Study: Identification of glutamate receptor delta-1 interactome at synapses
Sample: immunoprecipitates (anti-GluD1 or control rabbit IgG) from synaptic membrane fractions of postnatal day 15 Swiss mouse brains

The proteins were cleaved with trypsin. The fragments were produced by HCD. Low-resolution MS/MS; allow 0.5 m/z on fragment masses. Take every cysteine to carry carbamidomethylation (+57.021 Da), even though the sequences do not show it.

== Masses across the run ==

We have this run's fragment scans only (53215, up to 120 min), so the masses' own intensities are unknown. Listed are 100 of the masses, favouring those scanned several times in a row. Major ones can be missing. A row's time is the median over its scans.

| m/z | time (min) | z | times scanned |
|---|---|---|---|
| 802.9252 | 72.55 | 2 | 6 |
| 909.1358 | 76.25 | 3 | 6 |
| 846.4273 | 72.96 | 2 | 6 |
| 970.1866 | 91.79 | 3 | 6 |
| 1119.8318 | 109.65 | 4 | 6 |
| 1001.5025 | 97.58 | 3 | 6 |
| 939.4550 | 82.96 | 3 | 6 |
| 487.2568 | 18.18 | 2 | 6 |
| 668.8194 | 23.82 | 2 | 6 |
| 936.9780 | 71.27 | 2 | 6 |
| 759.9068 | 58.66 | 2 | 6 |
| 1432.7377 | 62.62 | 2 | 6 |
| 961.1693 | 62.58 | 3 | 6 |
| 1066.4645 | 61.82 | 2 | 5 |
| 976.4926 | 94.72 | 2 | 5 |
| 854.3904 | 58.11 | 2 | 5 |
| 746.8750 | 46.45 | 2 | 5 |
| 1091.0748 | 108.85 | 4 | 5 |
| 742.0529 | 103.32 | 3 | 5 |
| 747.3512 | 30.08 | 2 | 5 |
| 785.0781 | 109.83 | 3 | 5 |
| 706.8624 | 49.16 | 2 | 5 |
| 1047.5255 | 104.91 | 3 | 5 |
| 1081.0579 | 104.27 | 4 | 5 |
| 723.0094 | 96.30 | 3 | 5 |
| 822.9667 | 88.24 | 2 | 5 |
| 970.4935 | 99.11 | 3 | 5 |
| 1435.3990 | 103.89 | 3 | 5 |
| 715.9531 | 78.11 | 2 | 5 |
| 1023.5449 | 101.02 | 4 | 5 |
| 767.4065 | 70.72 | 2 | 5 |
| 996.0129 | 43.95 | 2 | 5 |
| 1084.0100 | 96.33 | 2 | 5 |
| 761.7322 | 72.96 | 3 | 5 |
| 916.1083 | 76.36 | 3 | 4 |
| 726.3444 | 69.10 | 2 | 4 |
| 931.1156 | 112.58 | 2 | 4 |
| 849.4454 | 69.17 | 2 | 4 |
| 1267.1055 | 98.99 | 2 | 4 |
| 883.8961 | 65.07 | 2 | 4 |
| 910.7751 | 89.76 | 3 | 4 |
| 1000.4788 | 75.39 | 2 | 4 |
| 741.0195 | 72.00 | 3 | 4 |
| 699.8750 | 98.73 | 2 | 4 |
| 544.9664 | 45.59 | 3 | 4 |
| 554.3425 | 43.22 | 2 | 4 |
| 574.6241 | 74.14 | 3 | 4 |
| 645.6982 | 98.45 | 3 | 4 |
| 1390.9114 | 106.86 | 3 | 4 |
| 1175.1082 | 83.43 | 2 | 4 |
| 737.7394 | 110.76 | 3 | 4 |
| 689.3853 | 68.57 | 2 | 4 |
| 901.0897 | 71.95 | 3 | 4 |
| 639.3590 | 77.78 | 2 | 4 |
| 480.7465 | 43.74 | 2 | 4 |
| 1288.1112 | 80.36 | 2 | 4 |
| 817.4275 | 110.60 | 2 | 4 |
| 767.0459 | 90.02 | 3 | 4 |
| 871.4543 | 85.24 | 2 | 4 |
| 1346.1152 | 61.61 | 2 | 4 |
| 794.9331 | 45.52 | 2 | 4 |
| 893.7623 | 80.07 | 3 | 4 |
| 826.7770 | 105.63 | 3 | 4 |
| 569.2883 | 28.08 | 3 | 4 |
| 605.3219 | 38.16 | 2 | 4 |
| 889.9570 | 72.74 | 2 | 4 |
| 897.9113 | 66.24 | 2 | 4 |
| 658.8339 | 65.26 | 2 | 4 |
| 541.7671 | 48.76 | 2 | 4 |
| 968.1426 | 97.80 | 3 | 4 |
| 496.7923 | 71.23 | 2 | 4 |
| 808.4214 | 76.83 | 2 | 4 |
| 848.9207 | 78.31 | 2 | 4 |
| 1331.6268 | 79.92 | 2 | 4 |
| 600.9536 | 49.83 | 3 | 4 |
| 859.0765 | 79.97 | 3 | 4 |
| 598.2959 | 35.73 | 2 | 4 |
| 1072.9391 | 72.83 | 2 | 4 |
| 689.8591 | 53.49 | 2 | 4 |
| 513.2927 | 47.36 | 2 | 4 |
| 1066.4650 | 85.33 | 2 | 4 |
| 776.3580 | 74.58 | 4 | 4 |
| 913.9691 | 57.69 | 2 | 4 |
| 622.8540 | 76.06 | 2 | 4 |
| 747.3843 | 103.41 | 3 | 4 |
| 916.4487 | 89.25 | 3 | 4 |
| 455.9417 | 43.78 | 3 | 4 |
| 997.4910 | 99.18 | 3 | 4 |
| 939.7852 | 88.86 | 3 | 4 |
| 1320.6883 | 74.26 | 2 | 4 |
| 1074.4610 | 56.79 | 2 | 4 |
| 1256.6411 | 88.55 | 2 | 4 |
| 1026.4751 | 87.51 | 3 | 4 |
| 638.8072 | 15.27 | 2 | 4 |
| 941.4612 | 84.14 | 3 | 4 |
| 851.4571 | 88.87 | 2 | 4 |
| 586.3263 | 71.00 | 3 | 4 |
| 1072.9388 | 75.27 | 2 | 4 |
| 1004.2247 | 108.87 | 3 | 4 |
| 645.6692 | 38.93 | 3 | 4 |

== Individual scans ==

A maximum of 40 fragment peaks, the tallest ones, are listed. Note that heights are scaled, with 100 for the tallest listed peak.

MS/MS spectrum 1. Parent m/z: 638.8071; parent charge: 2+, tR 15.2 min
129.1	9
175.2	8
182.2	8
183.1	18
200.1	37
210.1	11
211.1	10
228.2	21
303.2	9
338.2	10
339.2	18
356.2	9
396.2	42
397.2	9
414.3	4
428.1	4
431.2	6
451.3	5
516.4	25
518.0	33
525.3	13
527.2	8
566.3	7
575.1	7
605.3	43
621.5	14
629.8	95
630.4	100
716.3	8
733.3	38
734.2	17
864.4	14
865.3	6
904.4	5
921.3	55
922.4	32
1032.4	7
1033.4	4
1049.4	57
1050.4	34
Fragment ions: 175.2 = y1, 200.1 = a2, 210.1 = b2-H2O, 228.2 = b2, 303.2 = y2, 338.2 = b3-H2O, 339.2 = b3-NH3, 356.2 = b3, 396.2 = b4-NH3, 397.2 = b4-NH3 13C, 414.3 = y3-NH3, 431.2 = y3, 516.4 = y9-H2O++, 525.3 = y9++, 527.2 = b5-NH3, 575.1 = y10++, 605.3 = y5, 629.8 = precursor-H2O++, 716.3 = y6-NH3, 733.3 = y6, 734.2 = y6 13C, 864.4 = y7, 865.3 = y7 13C, 904.4 = y8-NH3, 921.3 = y8, 922.4 = y8 13C, 1032.4 = y9-NH3, 1033.4 = y9-NH3 13C, 1049.4 = y9, 1050.4 = y9 13C
Peptide candidates:
1. QVQGMQSSQQR - 0.99

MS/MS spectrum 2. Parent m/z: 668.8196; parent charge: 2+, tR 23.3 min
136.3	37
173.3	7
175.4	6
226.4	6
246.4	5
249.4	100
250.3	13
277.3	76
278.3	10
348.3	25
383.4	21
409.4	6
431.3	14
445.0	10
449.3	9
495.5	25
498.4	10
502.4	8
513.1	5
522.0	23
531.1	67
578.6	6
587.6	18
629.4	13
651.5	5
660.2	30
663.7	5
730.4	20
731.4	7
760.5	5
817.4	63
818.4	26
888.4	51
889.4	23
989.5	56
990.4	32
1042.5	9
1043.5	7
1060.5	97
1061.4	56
Fragment ions: 246.4 = y2, 249.4 = a2, 277.3 = b2, 348.3 = b3, 383.4 = y3, 409.4 = y7++, 431.3 = b4-H2O, 445.0 = y8++, 449.3 = b4, 495.5 = y9++, 498.4 = y4, 502.4 = b5-H2O, 522.0 = y10-H2O++, 531.1 = y10++, 578.6 = y11-H2O++, 587.6 = y11++, 629.4 = y5, 660.2 = precursor-H2O++, 730.4 = y6, 731.4 = y6 13C, 817.4 = y7, 818.4 = y7 13C, 888.4 = y8, 889.4 = y8 13C, 989.5 = y9, 990.4 = y9 13C, 1042.5 = y10-H2O, 1060.5 = y10, 1061.4 = y10 13C
Peptide candidates:
1. YLATASTMDHAR - 0.99

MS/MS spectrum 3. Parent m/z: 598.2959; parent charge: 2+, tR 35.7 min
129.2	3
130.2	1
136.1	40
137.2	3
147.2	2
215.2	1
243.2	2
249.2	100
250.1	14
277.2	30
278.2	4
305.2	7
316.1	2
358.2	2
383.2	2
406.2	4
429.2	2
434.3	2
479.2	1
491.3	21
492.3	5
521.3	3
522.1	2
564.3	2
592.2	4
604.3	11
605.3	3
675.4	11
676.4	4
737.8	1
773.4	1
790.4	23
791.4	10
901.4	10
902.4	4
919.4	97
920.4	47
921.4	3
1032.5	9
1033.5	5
Fragment ions: 129.2 = y1-H2O, 147.2 = y1, 249.2 = a2, 277.2 = b2, 305.2 = y3, 406.2 = b3, 434.3 = y4, 491.3 = y5, 492.3 = y5 13C, 521.3 = b4, 592.2 = b5, 604.3 = y6, 605.3 = y6 13C, 675.4 = y7, 676.4 = y7 13C, 773.4 = y8-NH3, 790.4 = y8, 791.4 = y8 13C, 901.4 = y9-H2O, 919.4 = y9, 920.4 = y9 13C, 1032.5 = y10, 1033.5 = y10 13C
Peptide candidates:
1. YIEDAIGESAK - 0.99

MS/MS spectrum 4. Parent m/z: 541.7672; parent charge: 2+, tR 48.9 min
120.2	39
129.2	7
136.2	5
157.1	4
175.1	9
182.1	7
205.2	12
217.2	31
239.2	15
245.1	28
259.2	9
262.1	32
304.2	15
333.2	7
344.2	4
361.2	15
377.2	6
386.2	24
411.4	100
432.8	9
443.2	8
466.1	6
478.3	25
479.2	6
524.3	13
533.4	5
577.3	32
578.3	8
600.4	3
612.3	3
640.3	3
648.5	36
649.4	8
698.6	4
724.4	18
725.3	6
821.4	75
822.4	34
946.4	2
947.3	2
Fragment ions: 157.1 = y1-H2O, 175.1 = y1, 245.1 = b2-NH3, 262.1 = b2, 377.2 = y3, 411.4 = y7++, 478.3 = y4, 479.2 = y4 13C, 577.3 = y5, 578.3 = y5 13C, 724.4 = y6, 725.3 = y6 13C, 821.4 = y7, 822.4 = y7 13C
Peptide candidates:
1. FNPFVTSDR - 0.99

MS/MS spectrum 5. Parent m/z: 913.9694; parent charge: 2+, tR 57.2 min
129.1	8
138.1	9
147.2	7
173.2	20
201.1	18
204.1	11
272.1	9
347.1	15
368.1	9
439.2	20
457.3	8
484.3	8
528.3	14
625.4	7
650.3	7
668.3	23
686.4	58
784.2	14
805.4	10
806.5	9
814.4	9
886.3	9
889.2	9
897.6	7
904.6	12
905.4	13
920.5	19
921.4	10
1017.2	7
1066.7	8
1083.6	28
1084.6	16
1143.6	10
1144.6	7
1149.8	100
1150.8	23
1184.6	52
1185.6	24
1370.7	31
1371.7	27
Fragment ions: 129.1 = y1-H2O, 147.2 = y1, 173.2 = a2, 201.1 = b2, 272.1 = b3, 347.1 = y3, 368.1 = b5-H2O, 439.2 = b6-H2O, 457.3 = b6, 625.4 = b7-H2O, 806.5 = y8, 814.4 = y16++, 920.5 = y9, 921.4 = y9 13C, 1066.7 = y10-NH3, 1083.6 = y10, 1084.6 = y10 13C, 1184.6 = y11, 1185.6 = y11 13C, 1370.7 = y12, 1371.7 = y12 13C
Peptide candidates:
1. TVAGGAWTYNTTSAVTVK - 0.99

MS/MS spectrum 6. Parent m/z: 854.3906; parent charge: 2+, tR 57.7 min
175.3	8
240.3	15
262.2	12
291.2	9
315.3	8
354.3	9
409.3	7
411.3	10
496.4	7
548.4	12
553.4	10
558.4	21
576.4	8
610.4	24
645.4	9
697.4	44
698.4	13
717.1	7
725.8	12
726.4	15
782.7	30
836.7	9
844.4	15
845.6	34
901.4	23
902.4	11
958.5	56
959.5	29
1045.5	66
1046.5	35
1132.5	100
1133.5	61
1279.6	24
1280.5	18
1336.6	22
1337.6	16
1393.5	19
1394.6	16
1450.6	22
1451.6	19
Fragment ions: 175.3 = y1, 240.3 = b3-H2O, 262.2 = y2, 315.3 = b4, 354.3 = b5-H2O, 409.3 = y3, 411.3 = b6-H2O, 496.4 = y4, 548.4 = a7, 553.4 = y5, 558.4 = b7-H2O, 576.4 = b7, 610.4 = y6, 645.4 = b8-H2O, 697.4 = y7 or y15++, 717.1 = y16-H2O++, 725.8 = y16++, 844.4 = y8, 845.6 = precursor-H2O++, 901.4 = y9, 902.4 = y9 13C, 958.5 = y10, 959.5 = y10 13C, 1045.5 = y11, 1046.5 = y11 13C, 1132.5 = y12, 1133.5 = y12 13C, 1279.6 = y13, 1280.5 = y13 13C, 1336.6 = y14, 1337.6 = y14 13C, 1393.5 = y15, 1394.6 = y15 13C, 1450.6 = y16, 1451.6 = y16 13C
Peptide candidates:
1. GSLGGGFSSGGFSGGSFSR - 0.99

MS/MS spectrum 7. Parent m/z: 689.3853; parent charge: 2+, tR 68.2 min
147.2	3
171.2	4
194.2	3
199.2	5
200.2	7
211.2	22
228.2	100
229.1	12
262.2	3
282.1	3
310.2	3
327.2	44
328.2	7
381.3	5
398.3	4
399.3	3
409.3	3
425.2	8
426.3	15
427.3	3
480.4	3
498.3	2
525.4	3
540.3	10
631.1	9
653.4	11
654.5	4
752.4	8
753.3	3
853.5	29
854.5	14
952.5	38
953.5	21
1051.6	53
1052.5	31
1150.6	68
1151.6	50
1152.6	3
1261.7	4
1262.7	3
Fragment ions: 147.2 = y1, 200.2 = a2, 211.2 = b2-NH3, 228.2 = b2, 262.2 = y2, 310.2 = b3-NH3, 327.2 = b3, 398.3 = a4, 409.3 = b4-NH3, 425.2 = y3, 426.3 = b4, 525.4 = b5, 540.3 = y4, 631.1 = y11-H2O++, 653.4 = y5, 654.5 = y5 13C, 752.4 = y6, 753.3 = y6 13C, 853.5 = y7, 854.5 = y7 13C, 952.5 = y8, 1051.6 = y9, 1052.5 = y9 13C, 1150.6 = y10, 1151.6 = y10 13C, 1261.7 = y11-NH3, 1262.7 = y11-NH3 13C
Peptide candidates:
1. VQVVVTVLDYDK - 0.99

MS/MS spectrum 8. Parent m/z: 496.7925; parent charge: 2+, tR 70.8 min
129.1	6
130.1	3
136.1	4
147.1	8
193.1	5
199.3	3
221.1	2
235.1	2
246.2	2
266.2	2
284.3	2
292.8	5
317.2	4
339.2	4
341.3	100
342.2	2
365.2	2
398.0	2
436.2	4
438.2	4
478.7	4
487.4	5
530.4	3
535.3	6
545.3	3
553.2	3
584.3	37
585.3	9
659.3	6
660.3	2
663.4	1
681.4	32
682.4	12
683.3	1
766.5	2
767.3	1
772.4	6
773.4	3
Fragment ions: 129.1 = y1-H2O, 147.1 = y1, 246.2 = y2, 292.8 = y6++, 317.2 = y3, 341.3 = y7++, 487.4 = y5, 535.3 = a6, 545.3 = b6-H2O, 584.3 = y6, 585.3 = y6 13C, 659.3 = b7-NH3, 660.3 = b7-NH3 13C, 663.4 = y7-H2O, 681.4 = y7, 682.4 = y7 13C
Peptide candidates:
1. [Gln->pyro-Glu]-QSLPPGLAVK - 0.99

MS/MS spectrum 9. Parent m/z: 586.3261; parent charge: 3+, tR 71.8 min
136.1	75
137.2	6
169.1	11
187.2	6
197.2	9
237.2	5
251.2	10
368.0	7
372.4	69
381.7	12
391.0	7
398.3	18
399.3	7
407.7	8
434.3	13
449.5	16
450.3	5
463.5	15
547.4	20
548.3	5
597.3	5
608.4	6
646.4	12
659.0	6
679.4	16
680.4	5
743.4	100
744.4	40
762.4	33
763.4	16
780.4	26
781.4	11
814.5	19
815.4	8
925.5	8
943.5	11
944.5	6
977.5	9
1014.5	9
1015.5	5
Fragment ions: 136.1 = imm Y, 251.2 = b2, 372.4 = y7++, 391.0 = b7++, 398.3 = b3, 399.3 = b3 13C, 407.7 = y8++, 434.3 = y4, 463.5 = b8-H2O++, 547.4 = y5, 548.3 = y5 13C, 608.4 = b5, 646.4 = y6, 679.4 = b6, 743.4 = y7, 744.4 = y7 13C, 762.4 = b7-H2O, 763.4 = b7-H2O 13C, 780.4 = b7, 781.4 = b7 13C, 814.5 = y8, 815.4 = y8 13C, 925.5 = b8-H2O, 943.5 = b8, 944.5 = b8 13C, 977.5 = y9, 1014.5 = b9, 1015.5 = b9 13C
Peptide candidates:
1. IHFPLATYAPVISAEK - 0.99

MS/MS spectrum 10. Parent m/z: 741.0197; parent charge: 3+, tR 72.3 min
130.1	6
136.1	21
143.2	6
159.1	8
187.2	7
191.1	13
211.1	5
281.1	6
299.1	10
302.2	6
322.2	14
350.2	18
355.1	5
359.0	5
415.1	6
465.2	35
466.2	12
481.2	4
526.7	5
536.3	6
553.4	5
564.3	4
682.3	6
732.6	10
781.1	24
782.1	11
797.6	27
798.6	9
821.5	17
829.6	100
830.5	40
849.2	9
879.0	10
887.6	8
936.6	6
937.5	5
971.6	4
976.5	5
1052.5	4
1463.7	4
Fragment ions: 130.1 = y1-NH3, 136.1 = imm Y, 159.1 = imm W, 322.2 = a2, 350.2 = b2, 465.2 = b3, 466.2 = b3 13C, 536.3 = a4, 553.4 = y14+++, 564.3 = b4, 682.3 = y5, 732.6 = y12++, 781.1 = y13++, 829.6 = y14++, 879.0 = y15++, 936.6 = y16++, 1463.7 = y12
Peptide candidates:
1. YWDVPPPGFEHITPM[Oxidation]QYK - 0.90

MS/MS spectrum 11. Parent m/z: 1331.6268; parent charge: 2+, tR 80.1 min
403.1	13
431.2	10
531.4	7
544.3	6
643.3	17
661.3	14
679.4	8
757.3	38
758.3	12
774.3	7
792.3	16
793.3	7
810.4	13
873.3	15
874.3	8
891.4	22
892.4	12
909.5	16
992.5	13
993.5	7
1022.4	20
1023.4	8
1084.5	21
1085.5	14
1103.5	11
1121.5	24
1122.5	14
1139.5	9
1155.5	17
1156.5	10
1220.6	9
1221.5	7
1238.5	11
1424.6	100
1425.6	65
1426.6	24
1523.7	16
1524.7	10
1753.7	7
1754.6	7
Fragment ions: 403.1 = y4, 431.2 = b4-H2O, 531.4 = y5, 643.3 = y6-NH3, 661.3 = b6-H2O, 679.4 = b6, 757.3 = y7, 758.3 = y7 13C, 792.3 = b7-H2O, 810.4 = b7, 891.4 = b8-H2O, 892.4 = b8-H2O 13C, 909.5 = b8, 992.5 = b9-H2O, 993.5 = b9-H2O 13C, 1084.5 = y10, 1085.5 = y10 13C, 1121.5 = b10-H2O, 1122.5 = b10-H2O 13C, 1139.5 = b10, 1155.5 = y11, 1156.5 = y11 13C, 1220.6 = b11-H2O, 1238.5 = b11, 1424.6 = y14, 1425.6 = y14 13C, 1523.7 = y15, 1524.7 = y15 13C, 1753.7 = y17, 1754.6 = y17 13C
Peptide candidates:
1. TFTVTEMVTEVPGDAPTEPEKPEAS - 0.90

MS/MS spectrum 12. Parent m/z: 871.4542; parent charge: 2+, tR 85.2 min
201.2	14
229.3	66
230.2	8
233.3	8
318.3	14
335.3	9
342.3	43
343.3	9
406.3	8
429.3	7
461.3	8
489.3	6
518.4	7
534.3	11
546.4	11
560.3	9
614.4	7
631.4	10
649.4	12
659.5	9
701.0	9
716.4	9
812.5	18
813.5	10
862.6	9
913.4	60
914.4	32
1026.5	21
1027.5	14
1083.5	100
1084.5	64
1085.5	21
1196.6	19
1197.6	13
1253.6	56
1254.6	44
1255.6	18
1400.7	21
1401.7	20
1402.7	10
Fragment ions: 201.2 = a2, 229.3 = b2, 318.3 = y3-NH3, 335.3 = y3, 342.3 = b3, 406.3 = y4, 461.3 = a4, 489.3 = b4, 518.4 = a5, 534.3 = y5, 546.4 = b5, 631.4 = a6, 649.4 = y6, 659.5 = b6, 701.0 = y13++, 716.4 = b7, 812.5 = y7, 813.5 = y7 13C, 862.6 = precursor-H2O++, 913.4 = y8, 914.4 = y8 13C, 1026.5 = y9, 1027.5 = y9 13C, 1083.5 = y10, 1084.5 = y10 13C, 1196.6 = y11, 1197.6 = y11 13C, 1253.6 = y12, 1254.6 = y12 13C, 1400.7 = y13, 1401.7 = y13 13C
Peptide candidates:
1. VELFGLGITYDQASTK - 0.99

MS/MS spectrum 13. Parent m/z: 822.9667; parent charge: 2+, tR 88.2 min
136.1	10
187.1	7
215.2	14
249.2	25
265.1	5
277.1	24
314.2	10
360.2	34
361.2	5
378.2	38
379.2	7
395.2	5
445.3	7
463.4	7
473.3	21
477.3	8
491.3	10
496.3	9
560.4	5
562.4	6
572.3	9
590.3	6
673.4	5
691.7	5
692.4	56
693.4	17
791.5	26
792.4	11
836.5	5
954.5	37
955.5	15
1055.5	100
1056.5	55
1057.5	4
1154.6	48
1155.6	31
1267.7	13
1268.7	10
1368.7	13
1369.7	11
Fragment ions: 136.1 = imm Y, 249.2 = a2, 277.1 = b2, 360.2 = b3-H2O, 361.2 = b3-H2O 13C, 378.2 = b3, 379.2 = b3 13C, 395.2 = y3, 463.4 = a4, 473.3 = b4-H2O, 491.3 = b4, 496.3 = y4, 562.4 = a5, 572.3 = b5-H2O, 590.3 = b5, 673.4 = b6-H2O, 692.4 = y6, 693.4 = y6 13C, 791.5 = y7, 792.4 = y7 13C, 836.5 = b7-H2O, 954.5 = y8, 955.5 = y8 13C, 1055.5 = y9, 1056.5 = y9 13C, 1154.6 = y10, 1155.6 = y10 13C, 1267.7 = y11, 1268.7 = y11 13C, 1368.7 = y12, 1369.7 = y12 13C
Peptide candidates:
1. LYTLVTYVPVTTFK - 0.99

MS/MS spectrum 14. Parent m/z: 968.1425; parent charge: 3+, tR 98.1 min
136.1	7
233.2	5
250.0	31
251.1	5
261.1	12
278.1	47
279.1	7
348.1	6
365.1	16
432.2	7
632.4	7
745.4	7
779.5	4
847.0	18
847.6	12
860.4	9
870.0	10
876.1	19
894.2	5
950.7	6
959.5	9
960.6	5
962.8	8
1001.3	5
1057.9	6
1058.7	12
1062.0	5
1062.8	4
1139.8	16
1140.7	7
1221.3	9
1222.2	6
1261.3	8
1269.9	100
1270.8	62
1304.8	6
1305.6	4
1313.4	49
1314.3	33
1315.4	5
Fragment ions: 136.1 = imm Y, 250.0 = a2, 261.1 = y2 or b2-NH3, 278.1 = b2, 348.1 = b3-NH3, 365.1 = b3, 432.2 = y4, 632.4 = y6, 745.4 = y7, 847.0 = y22+++, 860.4 = y8, 870.0 = y23-H2O+++, 876.1 = y23+++, 894.2 = y16++, 950.7 = y17++, 959.5 = y9, 960.6 = y9 13C, 1001.3 = y18++, 1057.9 = y19++, 1139.8 = y20++, 1221.3 = y21++, 1269.9 = y22++, 1313.4 = y23++
Peptide candidates:
1. NYSPYYNTIDDLKDQIVDLTVGNNK - 0.99

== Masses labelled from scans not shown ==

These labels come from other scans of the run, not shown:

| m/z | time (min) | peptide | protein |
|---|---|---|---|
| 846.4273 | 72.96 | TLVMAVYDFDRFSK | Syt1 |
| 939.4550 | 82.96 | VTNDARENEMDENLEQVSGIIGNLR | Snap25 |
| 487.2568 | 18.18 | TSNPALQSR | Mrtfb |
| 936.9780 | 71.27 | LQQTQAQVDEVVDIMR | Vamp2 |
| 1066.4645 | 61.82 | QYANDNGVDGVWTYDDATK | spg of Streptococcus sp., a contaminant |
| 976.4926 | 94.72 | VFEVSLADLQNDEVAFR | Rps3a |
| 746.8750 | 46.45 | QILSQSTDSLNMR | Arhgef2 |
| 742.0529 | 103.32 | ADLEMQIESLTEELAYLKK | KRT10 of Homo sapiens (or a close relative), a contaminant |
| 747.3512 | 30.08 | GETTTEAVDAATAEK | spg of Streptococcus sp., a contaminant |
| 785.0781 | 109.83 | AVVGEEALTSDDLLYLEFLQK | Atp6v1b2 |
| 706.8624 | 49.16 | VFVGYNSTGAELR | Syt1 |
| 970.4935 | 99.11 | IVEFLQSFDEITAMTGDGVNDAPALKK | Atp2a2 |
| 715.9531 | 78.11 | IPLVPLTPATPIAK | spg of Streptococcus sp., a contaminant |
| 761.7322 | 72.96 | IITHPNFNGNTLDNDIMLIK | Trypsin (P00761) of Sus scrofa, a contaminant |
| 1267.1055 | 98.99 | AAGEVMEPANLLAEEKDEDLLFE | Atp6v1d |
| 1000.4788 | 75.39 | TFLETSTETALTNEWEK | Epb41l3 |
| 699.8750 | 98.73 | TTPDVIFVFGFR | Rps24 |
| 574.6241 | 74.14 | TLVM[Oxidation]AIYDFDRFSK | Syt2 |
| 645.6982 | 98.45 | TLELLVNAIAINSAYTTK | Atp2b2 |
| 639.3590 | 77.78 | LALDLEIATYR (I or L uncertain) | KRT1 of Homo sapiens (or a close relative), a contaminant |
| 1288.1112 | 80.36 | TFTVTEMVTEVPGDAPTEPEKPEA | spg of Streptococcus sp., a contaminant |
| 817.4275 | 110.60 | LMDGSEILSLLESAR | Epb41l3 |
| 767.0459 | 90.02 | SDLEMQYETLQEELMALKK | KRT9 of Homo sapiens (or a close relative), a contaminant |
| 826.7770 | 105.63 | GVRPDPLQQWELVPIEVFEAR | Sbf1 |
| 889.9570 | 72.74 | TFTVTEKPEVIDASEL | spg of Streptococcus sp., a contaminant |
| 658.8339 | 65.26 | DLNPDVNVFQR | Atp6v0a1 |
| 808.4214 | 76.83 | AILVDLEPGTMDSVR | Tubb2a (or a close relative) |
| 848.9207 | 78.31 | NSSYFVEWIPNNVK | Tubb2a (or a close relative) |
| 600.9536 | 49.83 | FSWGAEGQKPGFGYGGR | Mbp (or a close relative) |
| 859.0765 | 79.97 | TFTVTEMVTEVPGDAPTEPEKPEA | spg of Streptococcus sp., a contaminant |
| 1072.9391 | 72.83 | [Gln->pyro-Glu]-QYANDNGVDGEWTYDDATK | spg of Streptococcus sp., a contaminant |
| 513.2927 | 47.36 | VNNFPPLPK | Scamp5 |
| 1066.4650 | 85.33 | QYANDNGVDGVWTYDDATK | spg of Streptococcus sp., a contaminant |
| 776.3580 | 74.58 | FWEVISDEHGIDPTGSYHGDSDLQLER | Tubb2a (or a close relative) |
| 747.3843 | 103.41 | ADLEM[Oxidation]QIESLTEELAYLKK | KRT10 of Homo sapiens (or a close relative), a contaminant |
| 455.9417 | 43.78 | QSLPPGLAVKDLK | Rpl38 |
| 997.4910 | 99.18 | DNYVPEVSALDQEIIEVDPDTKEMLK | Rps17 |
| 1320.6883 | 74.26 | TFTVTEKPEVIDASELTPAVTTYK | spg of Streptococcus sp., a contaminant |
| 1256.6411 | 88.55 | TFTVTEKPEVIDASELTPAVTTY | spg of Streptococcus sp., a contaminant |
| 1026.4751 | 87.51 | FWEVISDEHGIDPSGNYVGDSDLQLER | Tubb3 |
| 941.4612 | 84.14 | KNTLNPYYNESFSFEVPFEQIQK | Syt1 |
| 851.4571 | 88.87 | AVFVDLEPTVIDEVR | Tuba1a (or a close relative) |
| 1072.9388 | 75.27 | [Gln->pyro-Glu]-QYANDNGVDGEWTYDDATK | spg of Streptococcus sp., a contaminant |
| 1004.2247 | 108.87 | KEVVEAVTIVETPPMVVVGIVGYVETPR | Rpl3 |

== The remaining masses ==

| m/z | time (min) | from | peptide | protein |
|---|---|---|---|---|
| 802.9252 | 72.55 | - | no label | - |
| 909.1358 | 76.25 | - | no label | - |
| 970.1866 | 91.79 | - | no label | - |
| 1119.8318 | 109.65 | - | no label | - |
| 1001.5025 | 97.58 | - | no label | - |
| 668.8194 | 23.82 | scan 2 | YLATASTMDHAR | Mbp (or a close relative) |
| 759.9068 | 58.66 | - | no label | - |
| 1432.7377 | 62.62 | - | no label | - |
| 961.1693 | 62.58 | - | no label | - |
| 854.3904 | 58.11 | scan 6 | GSLGGGFSSGGFSGGSFSR | KRT10 of Homo sapiens (or a close relative), a contaminant |
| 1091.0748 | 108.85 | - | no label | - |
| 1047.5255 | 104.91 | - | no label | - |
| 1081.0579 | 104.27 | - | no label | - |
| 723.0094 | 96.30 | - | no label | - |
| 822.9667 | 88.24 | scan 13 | LYTLVTYVPVTTFK | Rpl31 |
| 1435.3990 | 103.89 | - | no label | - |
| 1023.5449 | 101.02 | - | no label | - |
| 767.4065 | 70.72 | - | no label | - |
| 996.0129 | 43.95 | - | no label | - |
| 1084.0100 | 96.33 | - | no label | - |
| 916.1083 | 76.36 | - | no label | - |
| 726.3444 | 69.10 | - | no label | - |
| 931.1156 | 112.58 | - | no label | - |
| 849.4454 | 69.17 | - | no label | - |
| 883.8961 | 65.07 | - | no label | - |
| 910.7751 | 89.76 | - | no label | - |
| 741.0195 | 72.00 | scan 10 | YWDVPPPGFEHITPM[Oxidation]QYK | U2af2 |
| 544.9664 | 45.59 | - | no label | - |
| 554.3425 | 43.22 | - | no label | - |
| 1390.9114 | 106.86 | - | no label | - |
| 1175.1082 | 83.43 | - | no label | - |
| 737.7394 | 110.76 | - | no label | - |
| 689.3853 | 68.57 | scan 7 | VQVVVTVLDYDK | Syt1 (or a close relative) |
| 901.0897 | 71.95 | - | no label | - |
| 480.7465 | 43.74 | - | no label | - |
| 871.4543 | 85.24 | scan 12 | VELFGLGITYDQASTK | Map2 |
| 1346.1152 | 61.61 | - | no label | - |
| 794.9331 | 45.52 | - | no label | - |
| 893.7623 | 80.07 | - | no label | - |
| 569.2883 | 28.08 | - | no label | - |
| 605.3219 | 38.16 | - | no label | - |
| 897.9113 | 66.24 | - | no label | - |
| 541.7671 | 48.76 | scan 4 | FNPFVTSDR | Rpl26 |
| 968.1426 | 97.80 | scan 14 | NYSPYYNTIDDLKDQIVDLTVGNNK | KRT9 of Homo sapiens (or a close relative), a contaminant |
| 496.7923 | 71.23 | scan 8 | [Gln->pyro-Glu]-QSLPPGLAVK | Rpl38 |
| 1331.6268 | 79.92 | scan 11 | TFTVTEMVTEVPGDAPTEPEKPEAS | spg of Streptococcus sp., a contaminant |
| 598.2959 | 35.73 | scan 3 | YIEDAIGESAK | Slc17a7 |
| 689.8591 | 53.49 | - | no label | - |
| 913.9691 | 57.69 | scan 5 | TVAGGAWTYNTTSAVTVK | Rpl37a |
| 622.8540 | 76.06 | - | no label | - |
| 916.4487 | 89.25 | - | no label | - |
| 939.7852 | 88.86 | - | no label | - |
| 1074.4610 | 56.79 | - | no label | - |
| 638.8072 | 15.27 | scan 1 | QVQGMQSSQQR | Atp6v1g2 |
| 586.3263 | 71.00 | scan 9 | IHFPLATYAPVISAEK | Tuba1a (or a close relative) |
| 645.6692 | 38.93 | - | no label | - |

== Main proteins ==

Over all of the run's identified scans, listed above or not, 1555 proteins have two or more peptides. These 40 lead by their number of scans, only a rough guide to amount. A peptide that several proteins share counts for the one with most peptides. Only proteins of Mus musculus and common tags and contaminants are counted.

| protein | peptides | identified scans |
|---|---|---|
| Microtubule-associated protein 2 (Map2, P20357) | 128 | 333 |
| Band 4.1-like protein 3 (Epb41l3, Q9WV92) | 74 | 195 |
| Immunoglobulin G-binding protein G (spg, P06654, Streptococcus sp.), a common contaminant | 47 | 166 |
| Tubulin beta-2A chain (Tubb2a, Q7TMM9) | 27 | 159 |
| Rho guanine nucleotide exchange factor 12 (Arhgef12, Q8R4H2) | 81 | 144 |
| Synaptotagmin-1 (Syt1, P46096) | 29 | 132 |
| AP-3 complex subunit delta-1 (Ap3d1, O54774) | 61 | 131 |
| Large ribosomal subunit protein uL23 (Rpl23a, P62751) | 19 | 128 |
| Keratin, type I cytoskeletal 10 (KRT10, P13645, Homo sapiens), a common contaminant | 45 | 120 |
| Microtubule-associated protein 1B (Map1b, P14873) | 72 | 119 |
| Rho guanine nucleotide exchange factor 2 (Arhgef2, Q60875) | 52 | 117 |
| Glutamate receptor ionotropic, delta-1 (Grid1, Q61627) | 48 | 116 |
| V-type proton ATPase subunit B, brain isoform (Atp6v1b2, P62814) | 40 | 107 |
| Serine/threonine-protein kinase MRCK alpha (Cdc42bpa, Q3UU96) | 76 | 106 |
| Protein phosphatase 1 regulatory subunit 12A (Ppp1r12a, Q9DBR7) | 56 | 105 |
| SRC kinase signaling inhibitor 1 (Srcin1, Q9QWI6) | 68 | 103 |
| Keratin, type II cytoskeletal 1 (KRT1, P04264, Homo sapiens), a common contaminant | 42 | 99 |
| Vesicle-associated membrane protein 2 (Vamp2, P63044) | 12 | 99 |
| Rho guanine nucleotide exchange factor 11 (Arhgef11, Q68FM7) | 61 | 98 |
| Rab-like protein 6 (Rabl6, Q5U3K5) | 42 | 98 |
| SLIT-ROBO Rho GTPase-activating protein 3 (Srgap3, Q812A2) | 58 | 96 |
| V-type proton ATPase catalytic subunit A (Atp6v1a, P50516) | 45 | 96 |
| Keratin, type I cytoskeletal 9 (KRT9, P35527, Homo sapiens), a common contaminant | 36 | 96 |
| Tubulin alpha-1A chain (Tuba1a, P68369) (or a close relative) | 28 | 96 |
| Spectrin alpha chain, non-erythrocytic 1 (Sptan1, P16546) | 75 | 95 |
| V-type proton ATPase 116 kDa subunit a 1 (Atp6v0a1, Q9Z1G4) | 40 | 93 |
| Stress-70 protein, mitochondrial (Hspa9, P38647) | 52 | 91 |
| Protein 4.1 (Epb41, P48193) | 45 | 90 |
| Small ribosomal subunit protein eS7 (Rps7, P62082) | 24 | 89 |
| Microtubule-associated protein 1A (Map1a, Q9QYR6) | 62 | 88 |
| 480-kDa ankyrinG (Ank3, W6PPR4) | 63 | 87 |
| Protein piccolo (Pclo, Q9QYX7) | 73 | 86 |
| Keratin, type II cytoskeletal 2 epidermal (KRT2, P35908, Homo sapiens), a common contaminant | 51 | 86 |
| Rab11 family-interacting protein 5 (Rab11fip5, Q6ZQ33) | 51 | 85 |
| Protein furry homolog (Fry, E9Q8I9) | 60 | 84 |
| Synaptosomal-associated protein 25 (Snap25, P60879) | 26 | 84 |
| Microtubule-actin cross-linking factor 1, isoforms 1/2/3/4 (Macf1, Q9QXZ0) | 74 | 83 |
| CAP-Gly domain-containing linker protein 2 (Clip2, Q9Z0H8) | 55 | 83 |
| Isoform 4 of Myelin basic protein (Mbp, P04370-4) | 17 | 83 |
| Heat shock cognate 71 kDa protein (Hspa8, P63017) | 41 | 81 |